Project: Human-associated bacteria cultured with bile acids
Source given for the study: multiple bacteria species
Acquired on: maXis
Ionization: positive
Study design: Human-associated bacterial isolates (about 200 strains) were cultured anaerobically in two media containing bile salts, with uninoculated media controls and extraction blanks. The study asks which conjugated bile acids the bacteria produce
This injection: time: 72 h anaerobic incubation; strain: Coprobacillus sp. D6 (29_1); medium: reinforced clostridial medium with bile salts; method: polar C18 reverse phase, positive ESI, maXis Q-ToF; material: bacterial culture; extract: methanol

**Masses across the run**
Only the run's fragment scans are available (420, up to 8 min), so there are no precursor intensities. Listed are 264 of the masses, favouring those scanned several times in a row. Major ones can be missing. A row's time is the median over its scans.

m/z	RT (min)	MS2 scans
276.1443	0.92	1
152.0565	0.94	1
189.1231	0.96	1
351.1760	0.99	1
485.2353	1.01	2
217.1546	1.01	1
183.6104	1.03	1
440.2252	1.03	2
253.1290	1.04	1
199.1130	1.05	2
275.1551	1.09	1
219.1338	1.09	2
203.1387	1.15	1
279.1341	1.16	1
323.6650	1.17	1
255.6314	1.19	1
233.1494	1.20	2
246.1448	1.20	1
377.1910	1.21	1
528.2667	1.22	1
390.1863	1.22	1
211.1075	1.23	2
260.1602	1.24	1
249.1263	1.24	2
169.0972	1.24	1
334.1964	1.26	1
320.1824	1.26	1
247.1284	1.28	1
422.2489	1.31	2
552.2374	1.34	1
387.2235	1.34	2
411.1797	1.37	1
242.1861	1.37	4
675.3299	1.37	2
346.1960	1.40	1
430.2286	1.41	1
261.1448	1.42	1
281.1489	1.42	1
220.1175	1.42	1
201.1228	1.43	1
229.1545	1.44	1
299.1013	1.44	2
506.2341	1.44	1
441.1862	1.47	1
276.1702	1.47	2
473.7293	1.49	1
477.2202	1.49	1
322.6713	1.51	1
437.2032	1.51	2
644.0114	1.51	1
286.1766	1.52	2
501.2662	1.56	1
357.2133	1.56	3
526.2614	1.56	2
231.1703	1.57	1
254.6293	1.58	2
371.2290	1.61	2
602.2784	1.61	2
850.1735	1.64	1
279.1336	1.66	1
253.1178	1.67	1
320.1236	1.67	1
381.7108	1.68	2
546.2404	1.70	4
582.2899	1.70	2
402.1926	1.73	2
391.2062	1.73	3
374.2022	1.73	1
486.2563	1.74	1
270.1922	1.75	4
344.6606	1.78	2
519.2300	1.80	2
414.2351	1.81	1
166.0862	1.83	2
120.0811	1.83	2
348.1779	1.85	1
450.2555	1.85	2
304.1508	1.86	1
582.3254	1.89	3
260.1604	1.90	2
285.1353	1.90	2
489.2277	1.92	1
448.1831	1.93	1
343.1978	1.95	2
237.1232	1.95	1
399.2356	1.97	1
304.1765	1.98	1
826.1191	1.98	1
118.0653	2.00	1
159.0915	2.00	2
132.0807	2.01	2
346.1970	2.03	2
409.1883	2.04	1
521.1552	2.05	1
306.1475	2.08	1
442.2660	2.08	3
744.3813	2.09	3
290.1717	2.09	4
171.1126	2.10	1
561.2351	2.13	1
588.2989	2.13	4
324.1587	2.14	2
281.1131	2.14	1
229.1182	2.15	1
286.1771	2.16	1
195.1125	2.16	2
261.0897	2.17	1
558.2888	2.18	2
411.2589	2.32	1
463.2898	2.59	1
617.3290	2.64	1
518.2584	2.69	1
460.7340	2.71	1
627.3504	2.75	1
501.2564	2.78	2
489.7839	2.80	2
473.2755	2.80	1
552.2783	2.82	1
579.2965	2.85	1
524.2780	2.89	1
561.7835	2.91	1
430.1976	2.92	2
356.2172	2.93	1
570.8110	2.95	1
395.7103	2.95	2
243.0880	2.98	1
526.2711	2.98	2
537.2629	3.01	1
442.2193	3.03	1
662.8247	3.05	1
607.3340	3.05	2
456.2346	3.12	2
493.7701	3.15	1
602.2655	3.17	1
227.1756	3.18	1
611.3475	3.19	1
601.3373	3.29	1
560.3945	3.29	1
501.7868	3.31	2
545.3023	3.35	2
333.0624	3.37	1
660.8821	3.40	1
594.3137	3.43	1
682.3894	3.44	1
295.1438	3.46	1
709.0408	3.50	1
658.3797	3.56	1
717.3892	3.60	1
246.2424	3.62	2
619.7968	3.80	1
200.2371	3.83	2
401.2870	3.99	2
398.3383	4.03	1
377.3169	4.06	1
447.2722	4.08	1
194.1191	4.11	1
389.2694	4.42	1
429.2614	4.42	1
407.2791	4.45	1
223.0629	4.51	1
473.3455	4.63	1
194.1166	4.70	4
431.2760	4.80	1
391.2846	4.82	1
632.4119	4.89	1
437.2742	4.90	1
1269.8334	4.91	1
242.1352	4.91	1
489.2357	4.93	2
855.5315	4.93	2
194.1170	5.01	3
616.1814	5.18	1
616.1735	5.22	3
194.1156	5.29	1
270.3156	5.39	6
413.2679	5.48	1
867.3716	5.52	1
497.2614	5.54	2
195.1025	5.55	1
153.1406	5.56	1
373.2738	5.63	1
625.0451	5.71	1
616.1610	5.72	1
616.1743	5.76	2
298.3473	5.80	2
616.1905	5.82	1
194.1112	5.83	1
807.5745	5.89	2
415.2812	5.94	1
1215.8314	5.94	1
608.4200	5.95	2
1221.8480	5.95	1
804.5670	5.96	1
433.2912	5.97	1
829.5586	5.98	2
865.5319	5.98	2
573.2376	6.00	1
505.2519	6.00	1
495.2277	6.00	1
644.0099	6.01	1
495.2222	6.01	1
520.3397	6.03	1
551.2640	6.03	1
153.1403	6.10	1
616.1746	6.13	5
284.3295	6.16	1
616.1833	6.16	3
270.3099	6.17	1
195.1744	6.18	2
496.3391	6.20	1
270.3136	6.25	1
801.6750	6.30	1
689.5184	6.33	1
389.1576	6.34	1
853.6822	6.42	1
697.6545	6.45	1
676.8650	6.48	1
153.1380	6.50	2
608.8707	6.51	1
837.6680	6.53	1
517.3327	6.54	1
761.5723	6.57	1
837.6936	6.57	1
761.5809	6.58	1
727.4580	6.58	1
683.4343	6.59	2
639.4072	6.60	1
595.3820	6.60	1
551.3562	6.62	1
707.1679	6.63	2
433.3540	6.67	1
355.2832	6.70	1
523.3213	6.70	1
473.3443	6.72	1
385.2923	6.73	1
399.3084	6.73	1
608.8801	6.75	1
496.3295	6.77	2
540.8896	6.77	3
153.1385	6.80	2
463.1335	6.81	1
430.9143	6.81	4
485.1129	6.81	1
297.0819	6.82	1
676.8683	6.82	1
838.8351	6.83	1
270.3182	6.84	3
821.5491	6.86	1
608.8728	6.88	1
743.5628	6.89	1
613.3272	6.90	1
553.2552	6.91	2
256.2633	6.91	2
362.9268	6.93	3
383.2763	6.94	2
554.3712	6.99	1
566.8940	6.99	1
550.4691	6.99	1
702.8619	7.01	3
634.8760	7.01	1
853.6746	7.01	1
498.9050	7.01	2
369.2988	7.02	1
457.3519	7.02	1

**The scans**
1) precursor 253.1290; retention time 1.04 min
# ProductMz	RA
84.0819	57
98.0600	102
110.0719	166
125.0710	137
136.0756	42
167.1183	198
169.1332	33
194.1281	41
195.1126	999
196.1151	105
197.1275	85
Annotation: [M+H]+ of C11H16N4O3; a weak lead is Pro-His, O=C(O)C(Cc1cnc[nH]1)NC(=O)C1CCCN1 or something close to it. Likely class: Carboxylic acids and derivatives.
Fragment ions: 98.0600: C5H8NO+; 110.0719: C5H8N3+; 125.0710: C6H9N2O+; 136.0756: C8H10NO+; 167.1183: C9H15N2O+; 194.1281: C10H16N3O+; 195.1126: C10H15N2O2+; 197.1275: C10H17N2O2+
Chance of each structure for C11H16N4O3 [M+H]+: Pro-His, O=C(O)C(Cc1cnc[nH]1)NC(=O)C1CCCN1 (0.39); Histidylproline, NC(Cc1c[nH]cn1)C(=O)N1CCCC1C(=O)O (0.06); other (0.55)

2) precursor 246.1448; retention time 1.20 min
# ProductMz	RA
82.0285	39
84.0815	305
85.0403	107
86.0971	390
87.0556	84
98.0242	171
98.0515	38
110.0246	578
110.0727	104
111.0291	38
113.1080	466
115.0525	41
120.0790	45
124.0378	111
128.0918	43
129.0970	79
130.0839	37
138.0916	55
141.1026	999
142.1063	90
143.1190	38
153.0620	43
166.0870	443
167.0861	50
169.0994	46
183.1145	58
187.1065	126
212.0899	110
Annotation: [M+H]+ of C10H19N3O4; a weak lead is Asn-Leu, CC(C)CC(NC(=O)C(N)CC(N)=O)C(=O)O or something close to it. Likely class: Carboxylic acids and derivatives.
Fragment ions: 84.0815: C5H10N+; 85.0403: C3H5N2O+; 86.0971: C5H12N+; 87.0556: C3H7N2O+; 98.0242: C4H4NO2+; 113.1080: C6H13N2+; 138.0916: C8H12NO+; 141.1026: C7H13N2O+; 166.0870: C9H12NO2+

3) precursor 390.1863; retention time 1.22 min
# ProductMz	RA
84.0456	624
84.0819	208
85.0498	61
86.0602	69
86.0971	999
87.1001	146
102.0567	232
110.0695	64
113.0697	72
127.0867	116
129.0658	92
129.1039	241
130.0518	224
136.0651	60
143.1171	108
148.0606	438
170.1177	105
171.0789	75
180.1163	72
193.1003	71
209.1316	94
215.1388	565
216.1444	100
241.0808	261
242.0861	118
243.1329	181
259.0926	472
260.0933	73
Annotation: [M+H]+ of C16H27N3O8; a weak lead is Leu-Glu-Glu, CC(C)CC(N)C(=O)NC(CCC(=O)O)C(=O)NC(CCC(=O)O)C(=O)O or something close to it. Likely class: Polypeptides.
Fragment ions: 86.0602: C4H8NO+; 86.0971: C5H12N+; 127.0867: C6H11N2O+; 129.0658: C5H9N2O2+; 130.0518: C8H6N2+•; 143.1171: C7H15N2O+; 148.0606: C5H10NO4+; 170.1177: C9H16NO2+; 193.1003: C15H13+; 215.1388: C10H19N2O3+; 241.0808: C10H13N2O5+; 243.1329: C11H19N2O4+; 259.0926: C10H15N2O6+
Chance of each structure for C16H27N3O8 [M+H]+: Leu-Glu-Glu, CC(C)CC(N)C(=O)NC(CCC(=O)O)C(=O)NC(CCC(=O)O)C(=O)O (0.40); Ile-Glu-Glu, CCC(C)C(N)C(=O)NC(CCC(=O)O)C(=O)NC(CCC(=O)O)C(=O)O (0.06); other (0.54)

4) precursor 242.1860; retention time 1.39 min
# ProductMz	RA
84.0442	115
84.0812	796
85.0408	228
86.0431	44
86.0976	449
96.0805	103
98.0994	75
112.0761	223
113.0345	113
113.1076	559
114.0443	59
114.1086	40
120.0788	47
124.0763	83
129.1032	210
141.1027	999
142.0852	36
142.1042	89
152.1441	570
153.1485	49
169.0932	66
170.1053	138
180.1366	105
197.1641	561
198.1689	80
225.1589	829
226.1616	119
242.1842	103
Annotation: C12H24N3O2+; most likely C12H23N3O2 as [M+H]+. No structure assigned. Likely class: Carboxylic acids and derivatives.
Fragment ions: 84.0442: C4H6NO+; 84.0812: C5H10N+; 96.0805: C6H10N+; 112.0761: C6H10NO+; 113.0345: C4H5N2O2+; 113.1076: C6H13N2+; 124.0763: C7H10NO+; 129.1032: C6H13N2O+; 141.1027: C7H13N2O+; 152.1441: C10H18N+; 197.1641: C11H21N2O+; 225.1589: C12H21N2O2+; 242.1842: precursor
Chance of each structure for C12H23N3O2 [M+H]+: 3-(4-aminobutyl)-6-(2-methylpropyl)piperazine-2,5-dione, CC(C)CC1NC(=O)C(CCCCN)NC1=O (0.27); 3-(4-aminobutyl)-6-[(2S)-butan-2-yl]piperazine-2,5-dione, CCC(C)C1NC(=O)C(CCCCN)NC1=O (in silico) (0.08); other (0.65)

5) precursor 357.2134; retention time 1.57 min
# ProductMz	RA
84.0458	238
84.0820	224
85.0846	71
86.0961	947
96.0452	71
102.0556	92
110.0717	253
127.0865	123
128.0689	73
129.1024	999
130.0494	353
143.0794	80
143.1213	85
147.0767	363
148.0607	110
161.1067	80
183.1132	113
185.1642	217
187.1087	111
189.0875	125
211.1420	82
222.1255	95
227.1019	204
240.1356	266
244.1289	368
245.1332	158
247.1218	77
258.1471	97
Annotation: C16H29N4O5+; most likely C16H28N4O5 as [M+H]+. No structure assigned.
Fragment ions: 86.0961: C5H12N+; 96.0452: C5H6NO+; 102.0556: C4H8NO2+; 110.0717: C5H8N3+; 127.0865: C6H11N2O+; 129.1024: C6H13N2O+; 130.0494: C5H8NO3+; 147.0767: C5H11N2O3+; 148.0607: C5H10NO4+; 161.1067: C10H13N2+; 183.1132: C9H15N2O2+; 185.1642: C10H21N2O+; 187.1087: C8H15N2O3+; 189.0875: C7H13N2O4+; 227.1019: C10H15N2O4+; 244.1289: C10H18N3O4+
Chance of each structure for C16H28N4O5 [M+H]+: Leu-Pro-Gln, CC(C)CC(N)C(=O)N1CCCC1C(=O)NC(CCC(N)=O)C(=O)O (0.18); Ile-Pro-Gln, CCC(C)C(N)C(=O)N1CCCC1C(=O)NC(CCC(N)=O)C(=O)O (0.15); other (0.67)

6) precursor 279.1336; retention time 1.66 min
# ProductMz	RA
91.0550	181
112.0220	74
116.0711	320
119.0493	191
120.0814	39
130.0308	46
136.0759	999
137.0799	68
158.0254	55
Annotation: [M+H]+ of C14H18N2O4. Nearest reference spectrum tyrosyl-proline, NC(Cc1ccc(O)cc1)C(=O)N1CCCC1C(=O)O; the fit is partial, so an isomer is as likely. (Organic acids and derivatives > Carboxylic acids and derivatives).
Fragment ions: 91.0550: C7H7+; 116.0711: C5H10NO2+; 119.0493: C8H7O+; 120.0814: C8H10N+; 136.0759: C8H10NO+

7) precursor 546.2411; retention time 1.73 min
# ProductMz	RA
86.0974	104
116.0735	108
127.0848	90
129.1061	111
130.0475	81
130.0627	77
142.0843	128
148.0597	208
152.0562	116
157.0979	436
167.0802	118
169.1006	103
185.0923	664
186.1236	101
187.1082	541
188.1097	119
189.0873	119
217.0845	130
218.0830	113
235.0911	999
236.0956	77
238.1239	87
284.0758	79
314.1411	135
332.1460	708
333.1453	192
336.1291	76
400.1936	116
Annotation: C22H36N5O11+; most likely C22H35N5O11 as [M+H]+. No structure assigned.
Fragment ions: 148.0597: C5H10NO4+; 157.0979: C7H13N2O2+; 167.0802: C6H9N5O+•; 169.1006: C13H13+; 185.0923: C8H13N2O3+; 186.1236: C8H16N3O2+; 187.1082: C8H15N2O3+; 189.0873: C7H13N2O4+; 217.0845: C11H11N3O2+•; 218.0830: C15H10N2+•; 238.1239: C16H16NO+; 284.0758: C12H14NO7+; 332.1460: C13H22N3O7+; 333.1453: C17H21N2O5+; 400.1936: C14H30N3O10+
Chance of each structure for C22H35N5O11 [M+H]+: CC(C)C(NC(=O)C(N)CC(=O)O)C(=O)N1CCCC1C(=O)NC(CO)C(=O)NC(CCC(=O)O)C(=O)O (in silico) (0.22); other (0.78)

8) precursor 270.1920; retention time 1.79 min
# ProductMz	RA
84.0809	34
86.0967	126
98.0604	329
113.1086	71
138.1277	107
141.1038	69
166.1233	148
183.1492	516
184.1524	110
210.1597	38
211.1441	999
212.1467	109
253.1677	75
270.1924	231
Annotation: C12H24N5O2+; most likely C12H23N5O2 as [M+H]+. No structure assigned. Likely class: Carboxylic acids and derivatives.
Fragment ions: 86.0967: C5H12N+; 98.0604: C5H8NO+; 138.1277: C9H16N+; 166.1233: C10H16NO+; 183.1492: C10H19N2O+; 211.1441: C11H19N2O2+; 270.1924: precursor
Chance of each structure for C12H23N5O2 [M+H]+: cyclo(L-Leu-Arg), CC(C)CC1NC(=O)C(CCCNC(=N)N)NC1=O (0.44); CCC(C)C1NC(=O)C(CCCNC(=N)N)NC1=O (in silico) (0.07); other (0.49)

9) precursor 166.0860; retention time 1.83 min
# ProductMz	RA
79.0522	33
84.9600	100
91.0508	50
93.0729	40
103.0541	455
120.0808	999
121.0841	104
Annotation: Neutral formula C9H11NO2 ([M+H]+); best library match Phenylalanine, SMILES c1ccccc1CC(N)C(=O)O. (Organic acids and derivatives > Carboxylic acids and derivatives).
Fragment ions: 103.0541: C8H7+; 120.0808: C8H10N+ phenylalanine immonium

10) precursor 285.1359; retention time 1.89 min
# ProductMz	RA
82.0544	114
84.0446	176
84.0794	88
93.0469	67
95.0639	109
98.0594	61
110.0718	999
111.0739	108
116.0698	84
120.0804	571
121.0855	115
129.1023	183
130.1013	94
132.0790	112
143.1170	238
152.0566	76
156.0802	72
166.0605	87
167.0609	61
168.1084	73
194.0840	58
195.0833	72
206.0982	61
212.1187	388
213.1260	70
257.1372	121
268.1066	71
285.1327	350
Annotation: [M+H]+ of C15H16N4O2; a weak lead is CYCLO(-HIS-PHE), O=C1NC(Cc2cnc[nH]2)C(=O)NC1Cc1ccccc1 or something close to it. Likely class: Carboxylic acids and derivatives.
Fragment ions: 84.0446: C4H6NO+; 98.0594: C5H8NO+; 110.0718: C5H8N3+; 116.0698: C5H10NO2+; 120.0804: C8H10N+; 156.0802: C11H10N+; 166.0605: C7H8N3O2+; 167.0609: C11H7N2+; 212.1187: C13H14N3+; 268.1066: C15H14N3O2+; 285.1327: precursor

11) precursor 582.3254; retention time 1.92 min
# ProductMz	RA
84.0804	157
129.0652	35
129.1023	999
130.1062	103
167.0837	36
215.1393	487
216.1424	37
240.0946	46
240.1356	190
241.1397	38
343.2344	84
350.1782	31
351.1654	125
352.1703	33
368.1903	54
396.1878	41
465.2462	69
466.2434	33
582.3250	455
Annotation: C26H44N7O8+; most likely C26H43N7O8 as [M+H]+. No structure assigned.
Fragment ions: 84.0804: C5H10N+; 129.1023: C6H13N2O+; 215.1393: C10H19N2O3+; 240.0946: C5H14N5O6+; 343.2344: C16H31N4O4+; 351.1654: C16H23N4O5+; 396.1878: C17H26N5O6+; 582.3250: precursor

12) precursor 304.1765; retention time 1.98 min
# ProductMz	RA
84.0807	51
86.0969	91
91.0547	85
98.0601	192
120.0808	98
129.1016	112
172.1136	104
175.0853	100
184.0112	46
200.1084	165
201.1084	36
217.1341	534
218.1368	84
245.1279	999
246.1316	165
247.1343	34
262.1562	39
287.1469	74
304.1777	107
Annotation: [M+H]+ of C15H21N5O2; probably N=C(N)NCCCC1NC(=O)C(Cc2ccccc2)NC1=O or a near isomer. Likely class: Carboxylic acids and derivatives.
Fragment ions: 84.0807: C5H10N+; 86.0969: C5H12N+; 91.0547: C7H7+; 98.0601: C5H8NO+; 120.0808: C8H10N+; 129.1016: C6H13N2O+; 217.1341: C13H17N2O+; 245.1279: C14H17N2O2+; 304.1777: precursor

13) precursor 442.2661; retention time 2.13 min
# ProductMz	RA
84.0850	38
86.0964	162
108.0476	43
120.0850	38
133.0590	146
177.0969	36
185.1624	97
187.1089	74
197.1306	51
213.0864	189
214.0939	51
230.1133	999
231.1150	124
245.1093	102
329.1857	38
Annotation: C20H36N5O6+; most likely C20H35N5O6 as [M+H]+. No structure assigned.
Fragment ions: 86.0964: C5H12N+; 213.0864: C9H13N2O4+; 214.0939: C7H12N5O3+; 230.1133: C9H16N3O4+
Chance of each structure for C20H35N5O6 [M+H]+: CC(C)CC(N)C(=O)NC(C(=O)N1CCCC1C(=O)NC(CC(N)=O)C(=O)O)C(C)C (in silico) (0.09); CCC(C)C(N)C(=O)NC(C(=O)N1CCCC1C(=O)NC(CC(N)=O)C(=O)O)C(C)C (in silico) (0.06); other (0.85)

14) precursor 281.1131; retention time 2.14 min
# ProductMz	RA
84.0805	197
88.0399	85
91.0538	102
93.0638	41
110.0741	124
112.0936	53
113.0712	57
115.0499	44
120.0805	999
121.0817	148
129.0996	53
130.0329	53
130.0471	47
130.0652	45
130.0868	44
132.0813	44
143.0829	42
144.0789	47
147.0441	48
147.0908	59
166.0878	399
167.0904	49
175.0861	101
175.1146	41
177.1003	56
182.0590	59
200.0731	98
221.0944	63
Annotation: [M+H]+ of C13H16N2O5; a weak lead is Asp-Phe, NC(CC(=O)O)C(=O)NC(Cc1ccccc1)C(=O)O or something close to it. Likely class: Carboxylic acids and derivatives.
Fragment ions: 84.0805: C5H10N+; 88.0399: C3H6NO2+; 91.0538: C7H7+; 113.0712: C5H9N2O+; 115.0499: C4H7N2O2+; 120.0805: C8H10N+; 130.0652: C9H8N+; 130.0868: C6H12NO2+; 132.0813: C9H10N+; 147.0441: C9H7O2+; 147.0908: C9H11N2+; 175.0861: C10H11N2O+; 182.0590: C12H8NO+

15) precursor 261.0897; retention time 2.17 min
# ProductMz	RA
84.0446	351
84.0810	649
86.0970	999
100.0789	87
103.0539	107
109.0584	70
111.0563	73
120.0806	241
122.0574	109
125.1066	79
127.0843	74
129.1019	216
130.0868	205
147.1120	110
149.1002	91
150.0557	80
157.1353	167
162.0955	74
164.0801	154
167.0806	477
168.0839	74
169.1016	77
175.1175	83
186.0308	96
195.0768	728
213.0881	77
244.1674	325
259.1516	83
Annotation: [M+H]+ of C10H16N2O4S; a weak lead is PyroGlu-Met, CSCCC(NC(=O)C1CCC(=O)N1)C(=O)O or something close to it. This scan alone may not settle the call.
Fragment ions: 84.0446: C4H6NO+; 84.0810: C5H10N+; 86.0970: C5H12N+; 103.0539: C8H7+; 111.0563: C5H7N2O+; 120.0806: C8H10N+; 125.1066: C7H13N2+; 129.1019: C6H13N2O+; 130.0868: C6H12NO2+; 147.1120: C6H15N2O2+; 149.1002: C7H17OS+; 150.0557: C8H8NO2+; 162.0955: C7H16NOS+; 167.0806: C8H11N2O2+; 195.0768: C9H11N2O3+; 213.0881: C9H13N2O4+
Chance of each structure for C10H16N2O4S [M+H]+: PyroGlu-Met, CSCCC(NC(=O)C1CCC(=O)N1)C(=O)O (0.11); other (0.89)

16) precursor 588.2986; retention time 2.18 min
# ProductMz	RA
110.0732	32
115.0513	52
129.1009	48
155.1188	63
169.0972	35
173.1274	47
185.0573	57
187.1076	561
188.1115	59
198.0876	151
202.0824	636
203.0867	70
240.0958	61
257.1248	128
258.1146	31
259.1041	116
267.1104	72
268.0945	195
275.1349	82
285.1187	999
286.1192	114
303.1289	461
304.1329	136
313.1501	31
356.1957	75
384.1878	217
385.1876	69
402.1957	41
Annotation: C24H42N7O10+; most likely C24H41N7O10 as [M+H]+. No structure assigned. Likely class: Carboxylic acids and derivatives.
Fragment ions: 155.1188: C8H15N2O+; 185.0573: C8H5N6+; 187.1076: C8H15N2O3+; 198.0876: C8H12N3O3+; 257.1248: C10H17N4O4+; 259.1041: C9H15N4O5+; 268.0945: C12H10N7O+; 275.1349: C10H19N4O5+

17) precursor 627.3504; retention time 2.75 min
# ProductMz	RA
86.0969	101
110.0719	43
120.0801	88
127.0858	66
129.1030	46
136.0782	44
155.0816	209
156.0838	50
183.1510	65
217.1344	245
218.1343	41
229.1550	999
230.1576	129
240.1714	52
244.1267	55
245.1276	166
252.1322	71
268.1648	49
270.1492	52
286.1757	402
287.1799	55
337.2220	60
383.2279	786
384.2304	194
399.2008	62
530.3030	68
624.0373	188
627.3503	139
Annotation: [M+H]+ of C32H46N6O7; a weak lead is Isoleucine, L-prolyl-phenylalanyl-prolylglycyl-prolyl-, CCC(C)C(NC(=O)C1CCCN1C(=O)CNC(=O)C1CCCN1C(=O)C(Cc1ccccc1)NC(=O)C1CCCN1)C(=O)O or something close to it. Likely class: Polypeptides.
Fragment ions: 86.0969: C5H12N+; 110.0719: C5H8N3+; 120.0801: C8H10N+; 127.0858: C6H11N2O+; 129.1030: C6H13N2O+; 155.0816: C7H11N2O2+; 217.1344: C13H17N2O+; 229.1550: C11H21N2O3+; 240.1714: C12H22N3O2+; 245.1276: C14H17N2O2+; 268.1648: C13H22N3O3+; 270.1492: C17H20NO2+; 286.1757: C13H24N3O4+; 383.2279: C18H31N4O5+; 627.3503: precursor

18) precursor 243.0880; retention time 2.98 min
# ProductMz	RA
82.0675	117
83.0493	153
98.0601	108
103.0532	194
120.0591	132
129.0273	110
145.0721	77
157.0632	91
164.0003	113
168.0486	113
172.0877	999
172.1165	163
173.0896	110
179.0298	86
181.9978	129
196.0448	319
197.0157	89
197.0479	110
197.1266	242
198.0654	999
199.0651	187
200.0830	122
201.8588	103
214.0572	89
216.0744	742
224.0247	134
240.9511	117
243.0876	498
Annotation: [M+H]+ of C12H10N4O2; best candidate, uncertain: lumichrome, Cc1cc2nc3[nH]c(=O)[nH]c(=O)c3nc2cc1C.

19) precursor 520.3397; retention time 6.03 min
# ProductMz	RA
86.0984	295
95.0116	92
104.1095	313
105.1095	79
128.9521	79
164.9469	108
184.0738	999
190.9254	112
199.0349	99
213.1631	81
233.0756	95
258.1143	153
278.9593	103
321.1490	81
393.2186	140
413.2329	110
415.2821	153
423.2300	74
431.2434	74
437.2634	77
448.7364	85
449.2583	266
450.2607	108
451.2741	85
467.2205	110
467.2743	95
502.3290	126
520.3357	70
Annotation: Likely the lipid LPC 18:2 (C26H50NO7P, [M+H]+).

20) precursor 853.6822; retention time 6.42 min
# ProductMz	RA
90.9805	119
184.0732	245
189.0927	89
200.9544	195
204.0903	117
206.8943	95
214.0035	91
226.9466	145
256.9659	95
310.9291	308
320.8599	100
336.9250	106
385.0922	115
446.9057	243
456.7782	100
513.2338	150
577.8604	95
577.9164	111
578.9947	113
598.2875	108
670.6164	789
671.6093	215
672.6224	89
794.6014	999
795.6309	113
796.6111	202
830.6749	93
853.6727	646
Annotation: A weak lead: SM 42:1;O3, C47H95N2O7P, [M+Na]+. This scan alone may not settle the call.
Fragment ions: 794.6014: C44H86NNaO7P+; 795.6309: C44H89N2NaO6P+; 853.6727: precursor

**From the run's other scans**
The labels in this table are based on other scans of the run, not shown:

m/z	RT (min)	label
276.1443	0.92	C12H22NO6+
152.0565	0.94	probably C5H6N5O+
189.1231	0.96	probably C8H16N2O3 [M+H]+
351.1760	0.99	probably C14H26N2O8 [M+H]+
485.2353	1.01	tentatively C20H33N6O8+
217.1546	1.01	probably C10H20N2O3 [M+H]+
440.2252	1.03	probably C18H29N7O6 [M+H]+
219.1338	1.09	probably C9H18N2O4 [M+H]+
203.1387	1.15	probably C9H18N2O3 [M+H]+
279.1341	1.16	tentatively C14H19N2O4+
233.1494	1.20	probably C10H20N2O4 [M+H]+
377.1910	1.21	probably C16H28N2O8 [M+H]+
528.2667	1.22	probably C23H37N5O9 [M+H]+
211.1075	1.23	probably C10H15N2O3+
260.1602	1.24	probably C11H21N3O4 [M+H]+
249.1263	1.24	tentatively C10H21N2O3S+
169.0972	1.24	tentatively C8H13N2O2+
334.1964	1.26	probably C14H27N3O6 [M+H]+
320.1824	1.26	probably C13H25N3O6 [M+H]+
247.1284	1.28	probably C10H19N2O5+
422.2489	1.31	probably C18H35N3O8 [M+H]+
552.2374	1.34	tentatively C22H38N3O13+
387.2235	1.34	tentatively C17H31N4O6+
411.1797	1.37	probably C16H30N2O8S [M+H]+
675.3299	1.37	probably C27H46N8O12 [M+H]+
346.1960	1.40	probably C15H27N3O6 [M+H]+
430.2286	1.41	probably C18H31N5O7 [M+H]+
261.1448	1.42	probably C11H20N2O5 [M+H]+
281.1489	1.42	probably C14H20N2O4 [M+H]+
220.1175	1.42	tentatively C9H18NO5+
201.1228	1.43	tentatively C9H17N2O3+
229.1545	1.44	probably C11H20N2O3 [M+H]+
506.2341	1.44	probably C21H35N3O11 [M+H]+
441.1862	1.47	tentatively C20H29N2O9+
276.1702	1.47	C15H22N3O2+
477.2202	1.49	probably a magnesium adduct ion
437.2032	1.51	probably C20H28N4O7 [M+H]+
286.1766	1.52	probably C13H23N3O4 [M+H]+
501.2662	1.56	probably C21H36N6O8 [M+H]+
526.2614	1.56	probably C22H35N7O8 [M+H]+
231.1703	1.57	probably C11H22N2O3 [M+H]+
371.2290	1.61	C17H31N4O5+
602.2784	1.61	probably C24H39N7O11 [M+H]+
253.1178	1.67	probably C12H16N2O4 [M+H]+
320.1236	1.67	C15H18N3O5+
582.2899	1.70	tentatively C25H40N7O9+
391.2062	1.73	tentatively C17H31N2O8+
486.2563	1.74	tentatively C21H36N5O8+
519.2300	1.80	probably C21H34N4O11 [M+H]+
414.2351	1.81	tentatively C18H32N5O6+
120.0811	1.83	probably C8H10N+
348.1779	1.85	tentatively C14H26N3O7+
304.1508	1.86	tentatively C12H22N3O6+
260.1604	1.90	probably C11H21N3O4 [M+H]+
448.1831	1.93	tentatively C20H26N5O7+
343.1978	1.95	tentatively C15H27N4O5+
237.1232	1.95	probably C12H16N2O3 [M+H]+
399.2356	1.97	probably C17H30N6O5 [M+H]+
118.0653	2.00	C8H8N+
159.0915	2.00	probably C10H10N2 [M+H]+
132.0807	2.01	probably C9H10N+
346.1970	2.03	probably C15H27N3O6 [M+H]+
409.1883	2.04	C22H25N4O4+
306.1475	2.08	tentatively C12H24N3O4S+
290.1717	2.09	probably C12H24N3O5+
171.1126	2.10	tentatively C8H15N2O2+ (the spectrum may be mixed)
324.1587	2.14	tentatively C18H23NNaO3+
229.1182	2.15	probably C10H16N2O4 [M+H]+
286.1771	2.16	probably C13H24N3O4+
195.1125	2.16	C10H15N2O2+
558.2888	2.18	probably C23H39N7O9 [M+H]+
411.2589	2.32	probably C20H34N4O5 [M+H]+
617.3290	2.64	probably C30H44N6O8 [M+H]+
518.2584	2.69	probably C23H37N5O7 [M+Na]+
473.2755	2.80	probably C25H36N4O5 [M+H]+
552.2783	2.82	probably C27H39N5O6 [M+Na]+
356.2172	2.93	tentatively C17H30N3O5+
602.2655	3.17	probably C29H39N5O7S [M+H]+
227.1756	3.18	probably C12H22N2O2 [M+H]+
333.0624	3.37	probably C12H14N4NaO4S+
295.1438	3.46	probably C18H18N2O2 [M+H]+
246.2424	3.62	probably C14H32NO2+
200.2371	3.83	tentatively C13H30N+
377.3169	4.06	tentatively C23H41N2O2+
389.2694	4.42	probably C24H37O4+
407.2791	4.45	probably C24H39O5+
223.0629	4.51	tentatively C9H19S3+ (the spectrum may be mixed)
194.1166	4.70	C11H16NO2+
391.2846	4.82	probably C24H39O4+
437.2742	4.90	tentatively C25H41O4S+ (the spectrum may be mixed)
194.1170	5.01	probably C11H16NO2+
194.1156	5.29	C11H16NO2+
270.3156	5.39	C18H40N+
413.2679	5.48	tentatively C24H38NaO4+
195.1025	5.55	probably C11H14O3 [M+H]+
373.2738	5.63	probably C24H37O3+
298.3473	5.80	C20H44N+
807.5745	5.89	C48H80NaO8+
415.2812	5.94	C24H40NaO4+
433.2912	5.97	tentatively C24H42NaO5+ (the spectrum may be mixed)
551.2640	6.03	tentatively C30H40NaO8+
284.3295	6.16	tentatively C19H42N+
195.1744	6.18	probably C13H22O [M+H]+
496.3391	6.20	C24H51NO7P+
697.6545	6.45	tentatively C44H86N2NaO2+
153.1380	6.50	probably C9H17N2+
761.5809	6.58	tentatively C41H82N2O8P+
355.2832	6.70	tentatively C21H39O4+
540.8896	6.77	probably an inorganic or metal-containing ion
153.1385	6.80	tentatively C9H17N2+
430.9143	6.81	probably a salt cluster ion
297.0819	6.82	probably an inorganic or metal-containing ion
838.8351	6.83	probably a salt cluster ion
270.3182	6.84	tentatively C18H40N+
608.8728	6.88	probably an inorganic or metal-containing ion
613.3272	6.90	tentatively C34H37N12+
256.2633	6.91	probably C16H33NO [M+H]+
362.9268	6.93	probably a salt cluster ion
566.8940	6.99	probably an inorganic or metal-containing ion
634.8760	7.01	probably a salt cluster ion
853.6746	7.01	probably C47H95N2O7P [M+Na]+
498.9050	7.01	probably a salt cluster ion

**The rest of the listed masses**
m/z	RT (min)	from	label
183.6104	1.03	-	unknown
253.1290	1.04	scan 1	tentatively Pro-His or an isomer, C11H16N4O3 [M+H]+
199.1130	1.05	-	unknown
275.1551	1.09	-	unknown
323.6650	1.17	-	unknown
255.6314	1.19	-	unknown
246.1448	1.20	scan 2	tentatively Asn-Leu or an isomer, C10H19N3O4 [M+H]+
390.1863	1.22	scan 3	tentatively Leu-Glu-Glu or an isomer, C16H27N3O8 [M+H]+
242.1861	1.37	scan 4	probably C12H23N3O2 [M+H]+
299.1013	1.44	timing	probably [M+K]+ of the molecule that gives 261.1448 (C11H20N2O5)
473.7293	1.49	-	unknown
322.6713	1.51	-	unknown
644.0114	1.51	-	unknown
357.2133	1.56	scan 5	probably C16H28N4O5 [M+H]+
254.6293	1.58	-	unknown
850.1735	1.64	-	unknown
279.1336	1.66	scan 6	tentatively tyrosyl-proline or an isomer, C14H18N2O4 [M+H]+
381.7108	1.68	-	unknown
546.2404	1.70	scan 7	probably C22H35N5O11 [M+H]+
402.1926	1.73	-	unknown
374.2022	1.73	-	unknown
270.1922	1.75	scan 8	probably C12H23N5O2 [M+H]+
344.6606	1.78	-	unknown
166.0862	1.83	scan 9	putatively Phenylalanine, C9H11NO2 [M+H]+
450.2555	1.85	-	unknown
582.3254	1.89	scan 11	probably C26H43N7O8 [M+H]+
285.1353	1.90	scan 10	tentatively CYCLO(-HIS-PHE) or an isomer, C15H16N4O2 [M+H]+
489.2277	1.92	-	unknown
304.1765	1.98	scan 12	likely N=C(N)NCCCC1NC(=O)C(Cc2ccccc2)NC1=O or an isomer, C15H21N5O2 [M+H]+
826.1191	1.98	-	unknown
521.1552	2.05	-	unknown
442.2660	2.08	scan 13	probably C20H35N5O6 [M+H]+
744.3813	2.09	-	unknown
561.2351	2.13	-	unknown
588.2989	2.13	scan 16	probably C24H41N7O10 [M+H]+
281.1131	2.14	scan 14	tentatively Asp-Phe or an isomer, C13H16N2O5 [M+H]+
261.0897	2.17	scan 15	tentatively PyroGlu-Met or an isomer, C10H16N2O4S [M+H]+
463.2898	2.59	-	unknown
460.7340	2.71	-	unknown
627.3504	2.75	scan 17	tentatively Isoleucine, L-prolyl-phenylalanyl-prolylglycyl-prolyl- or an isomer, C32H46N6O7 [M+H]+
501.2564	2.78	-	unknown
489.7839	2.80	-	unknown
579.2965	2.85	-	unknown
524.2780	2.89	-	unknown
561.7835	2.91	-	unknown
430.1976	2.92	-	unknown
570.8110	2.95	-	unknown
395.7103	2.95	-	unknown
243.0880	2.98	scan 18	tentatively lumichrome, C12H10N4O2 [M+H]+
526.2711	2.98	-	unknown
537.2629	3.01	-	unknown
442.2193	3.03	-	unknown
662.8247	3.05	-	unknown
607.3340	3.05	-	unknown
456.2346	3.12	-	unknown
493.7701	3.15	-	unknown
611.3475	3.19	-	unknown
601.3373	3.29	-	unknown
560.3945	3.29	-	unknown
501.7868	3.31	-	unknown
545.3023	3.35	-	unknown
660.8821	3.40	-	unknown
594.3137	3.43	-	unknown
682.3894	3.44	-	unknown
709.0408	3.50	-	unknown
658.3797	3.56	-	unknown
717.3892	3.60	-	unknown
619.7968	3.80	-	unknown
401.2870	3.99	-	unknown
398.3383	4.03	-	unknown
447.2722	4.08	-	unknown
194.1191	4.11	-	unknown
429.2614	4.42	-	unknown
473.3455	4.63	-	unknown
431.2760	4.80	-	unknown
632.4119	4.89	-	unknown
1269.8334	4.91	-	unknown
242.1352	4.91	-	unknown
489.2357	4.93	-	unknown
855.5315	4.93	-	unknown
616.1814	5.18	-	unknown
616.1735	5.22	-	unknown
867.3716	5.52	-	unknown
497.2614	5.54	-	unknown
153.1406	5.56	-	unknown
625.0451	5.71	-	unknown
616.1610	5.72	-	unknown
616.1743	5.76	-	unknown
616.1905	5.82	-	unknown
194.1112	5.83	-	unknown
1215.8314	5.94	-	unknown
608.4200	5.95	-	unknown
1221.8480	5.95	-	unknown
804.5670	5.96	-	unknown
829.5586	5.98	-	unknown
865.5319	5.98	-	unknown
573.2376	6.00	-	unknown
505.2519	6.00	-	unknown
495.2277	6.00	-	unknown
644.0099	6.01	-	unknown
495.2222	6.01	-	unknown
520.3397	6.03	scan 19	likely LPC 18:2, C26H50NO7P [M+H]+
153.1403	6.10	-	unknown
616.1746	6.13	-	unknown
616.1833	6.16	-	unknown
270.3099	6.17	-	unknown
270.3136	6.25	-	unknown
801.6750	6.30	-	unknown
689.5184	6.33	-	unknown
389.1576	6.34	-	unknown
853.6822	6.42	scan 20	tentatively SM 42:1;O3, C47H95N2O7P [M+Na]+
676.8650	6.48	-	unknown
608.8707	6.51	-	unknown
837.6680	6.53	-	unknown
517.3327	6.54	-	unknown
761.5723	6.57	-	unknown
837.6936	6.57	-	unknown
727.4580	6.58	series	probably a PEG-type polymer or detergent, in a series 44.026 Da apart in neutral mass
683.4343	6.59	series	probably a PEG-type polymer or detergent, in a series 44.026 Da apart in neutral mass
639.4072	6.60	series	probably a PEG-type polymer or detergent, in a series 44.026 Da apart in neutral mass
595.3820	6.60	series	probably a PEG-type polymer or detergent, in a series 44.026 Da apart in neutral mass
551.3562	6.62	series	probably a PEG-type polymer or detergent, in a series 44.026 Da apart in neutral mass
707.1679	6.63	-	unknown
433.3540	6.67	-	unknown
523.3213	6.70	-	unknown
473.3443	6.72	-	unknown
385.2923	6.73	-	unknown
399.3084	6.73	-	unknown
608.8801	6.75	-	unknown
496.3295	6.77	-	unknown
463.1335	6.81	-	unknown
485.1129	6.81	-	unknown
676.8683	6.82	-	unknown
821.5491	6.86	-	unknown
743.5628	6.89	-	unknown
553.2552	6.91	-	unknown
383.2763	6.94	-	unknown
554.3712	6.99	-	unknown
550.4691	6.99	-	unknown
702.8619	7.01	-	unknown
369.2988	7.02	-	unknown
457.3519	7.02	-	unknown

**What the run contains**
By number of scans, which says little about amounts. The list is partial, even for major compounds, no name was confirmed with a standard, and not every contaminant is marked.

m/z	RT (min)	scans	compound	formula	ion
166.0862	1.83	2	putatively Phenylalanine	C9H11NO2	[M+H]+
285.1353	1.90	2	tentatively CYCLO(-HIS-PHE) or an isomer	C15H16N4O2	[M+H]+
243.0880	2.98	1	tentatively lumichrome	C12H10N4O2	[M+H]+
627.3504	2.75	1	tentatively Isoleucine, L-prolyl-phenylalanyl-prolylglycyl-prolyl- or an isomer	C32H46N6O7	[M+H]+
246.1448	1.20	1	tentatively Asn-Leu or an isomer	C10H19N3O4	[M+H]+
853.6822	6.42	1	tentatively SM 42:1;O3	C47H95N2O7P	[M+Na]+
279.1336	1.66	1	tentatively tyrosyl-proline or an isomer	C14H18N2O4	[M+H]+
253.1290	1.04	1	tentatively Pro-His or an isomer	C11H16N4O3	[M+H]+
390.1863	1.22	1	tentatively Leu-Glu-Glu or an isomer	C16H27N3O8	[M+H]+
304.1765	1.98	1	likely N=C(N)NCCCC1NC(=O)C(Cc2ccccc2)NC1=O or an isomer	C15H21N5O2	[M+H]+
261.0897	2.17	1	tentatively PyroGlu-Met or an isomer	C10H16N2O4S	[M+H]+
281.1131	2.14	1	tentatively Asp-Phe or an isomer	C13H16N2O5	[M+H]+
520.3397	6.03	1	likely LPC 18:2	C26H50NO7P	[M+H]+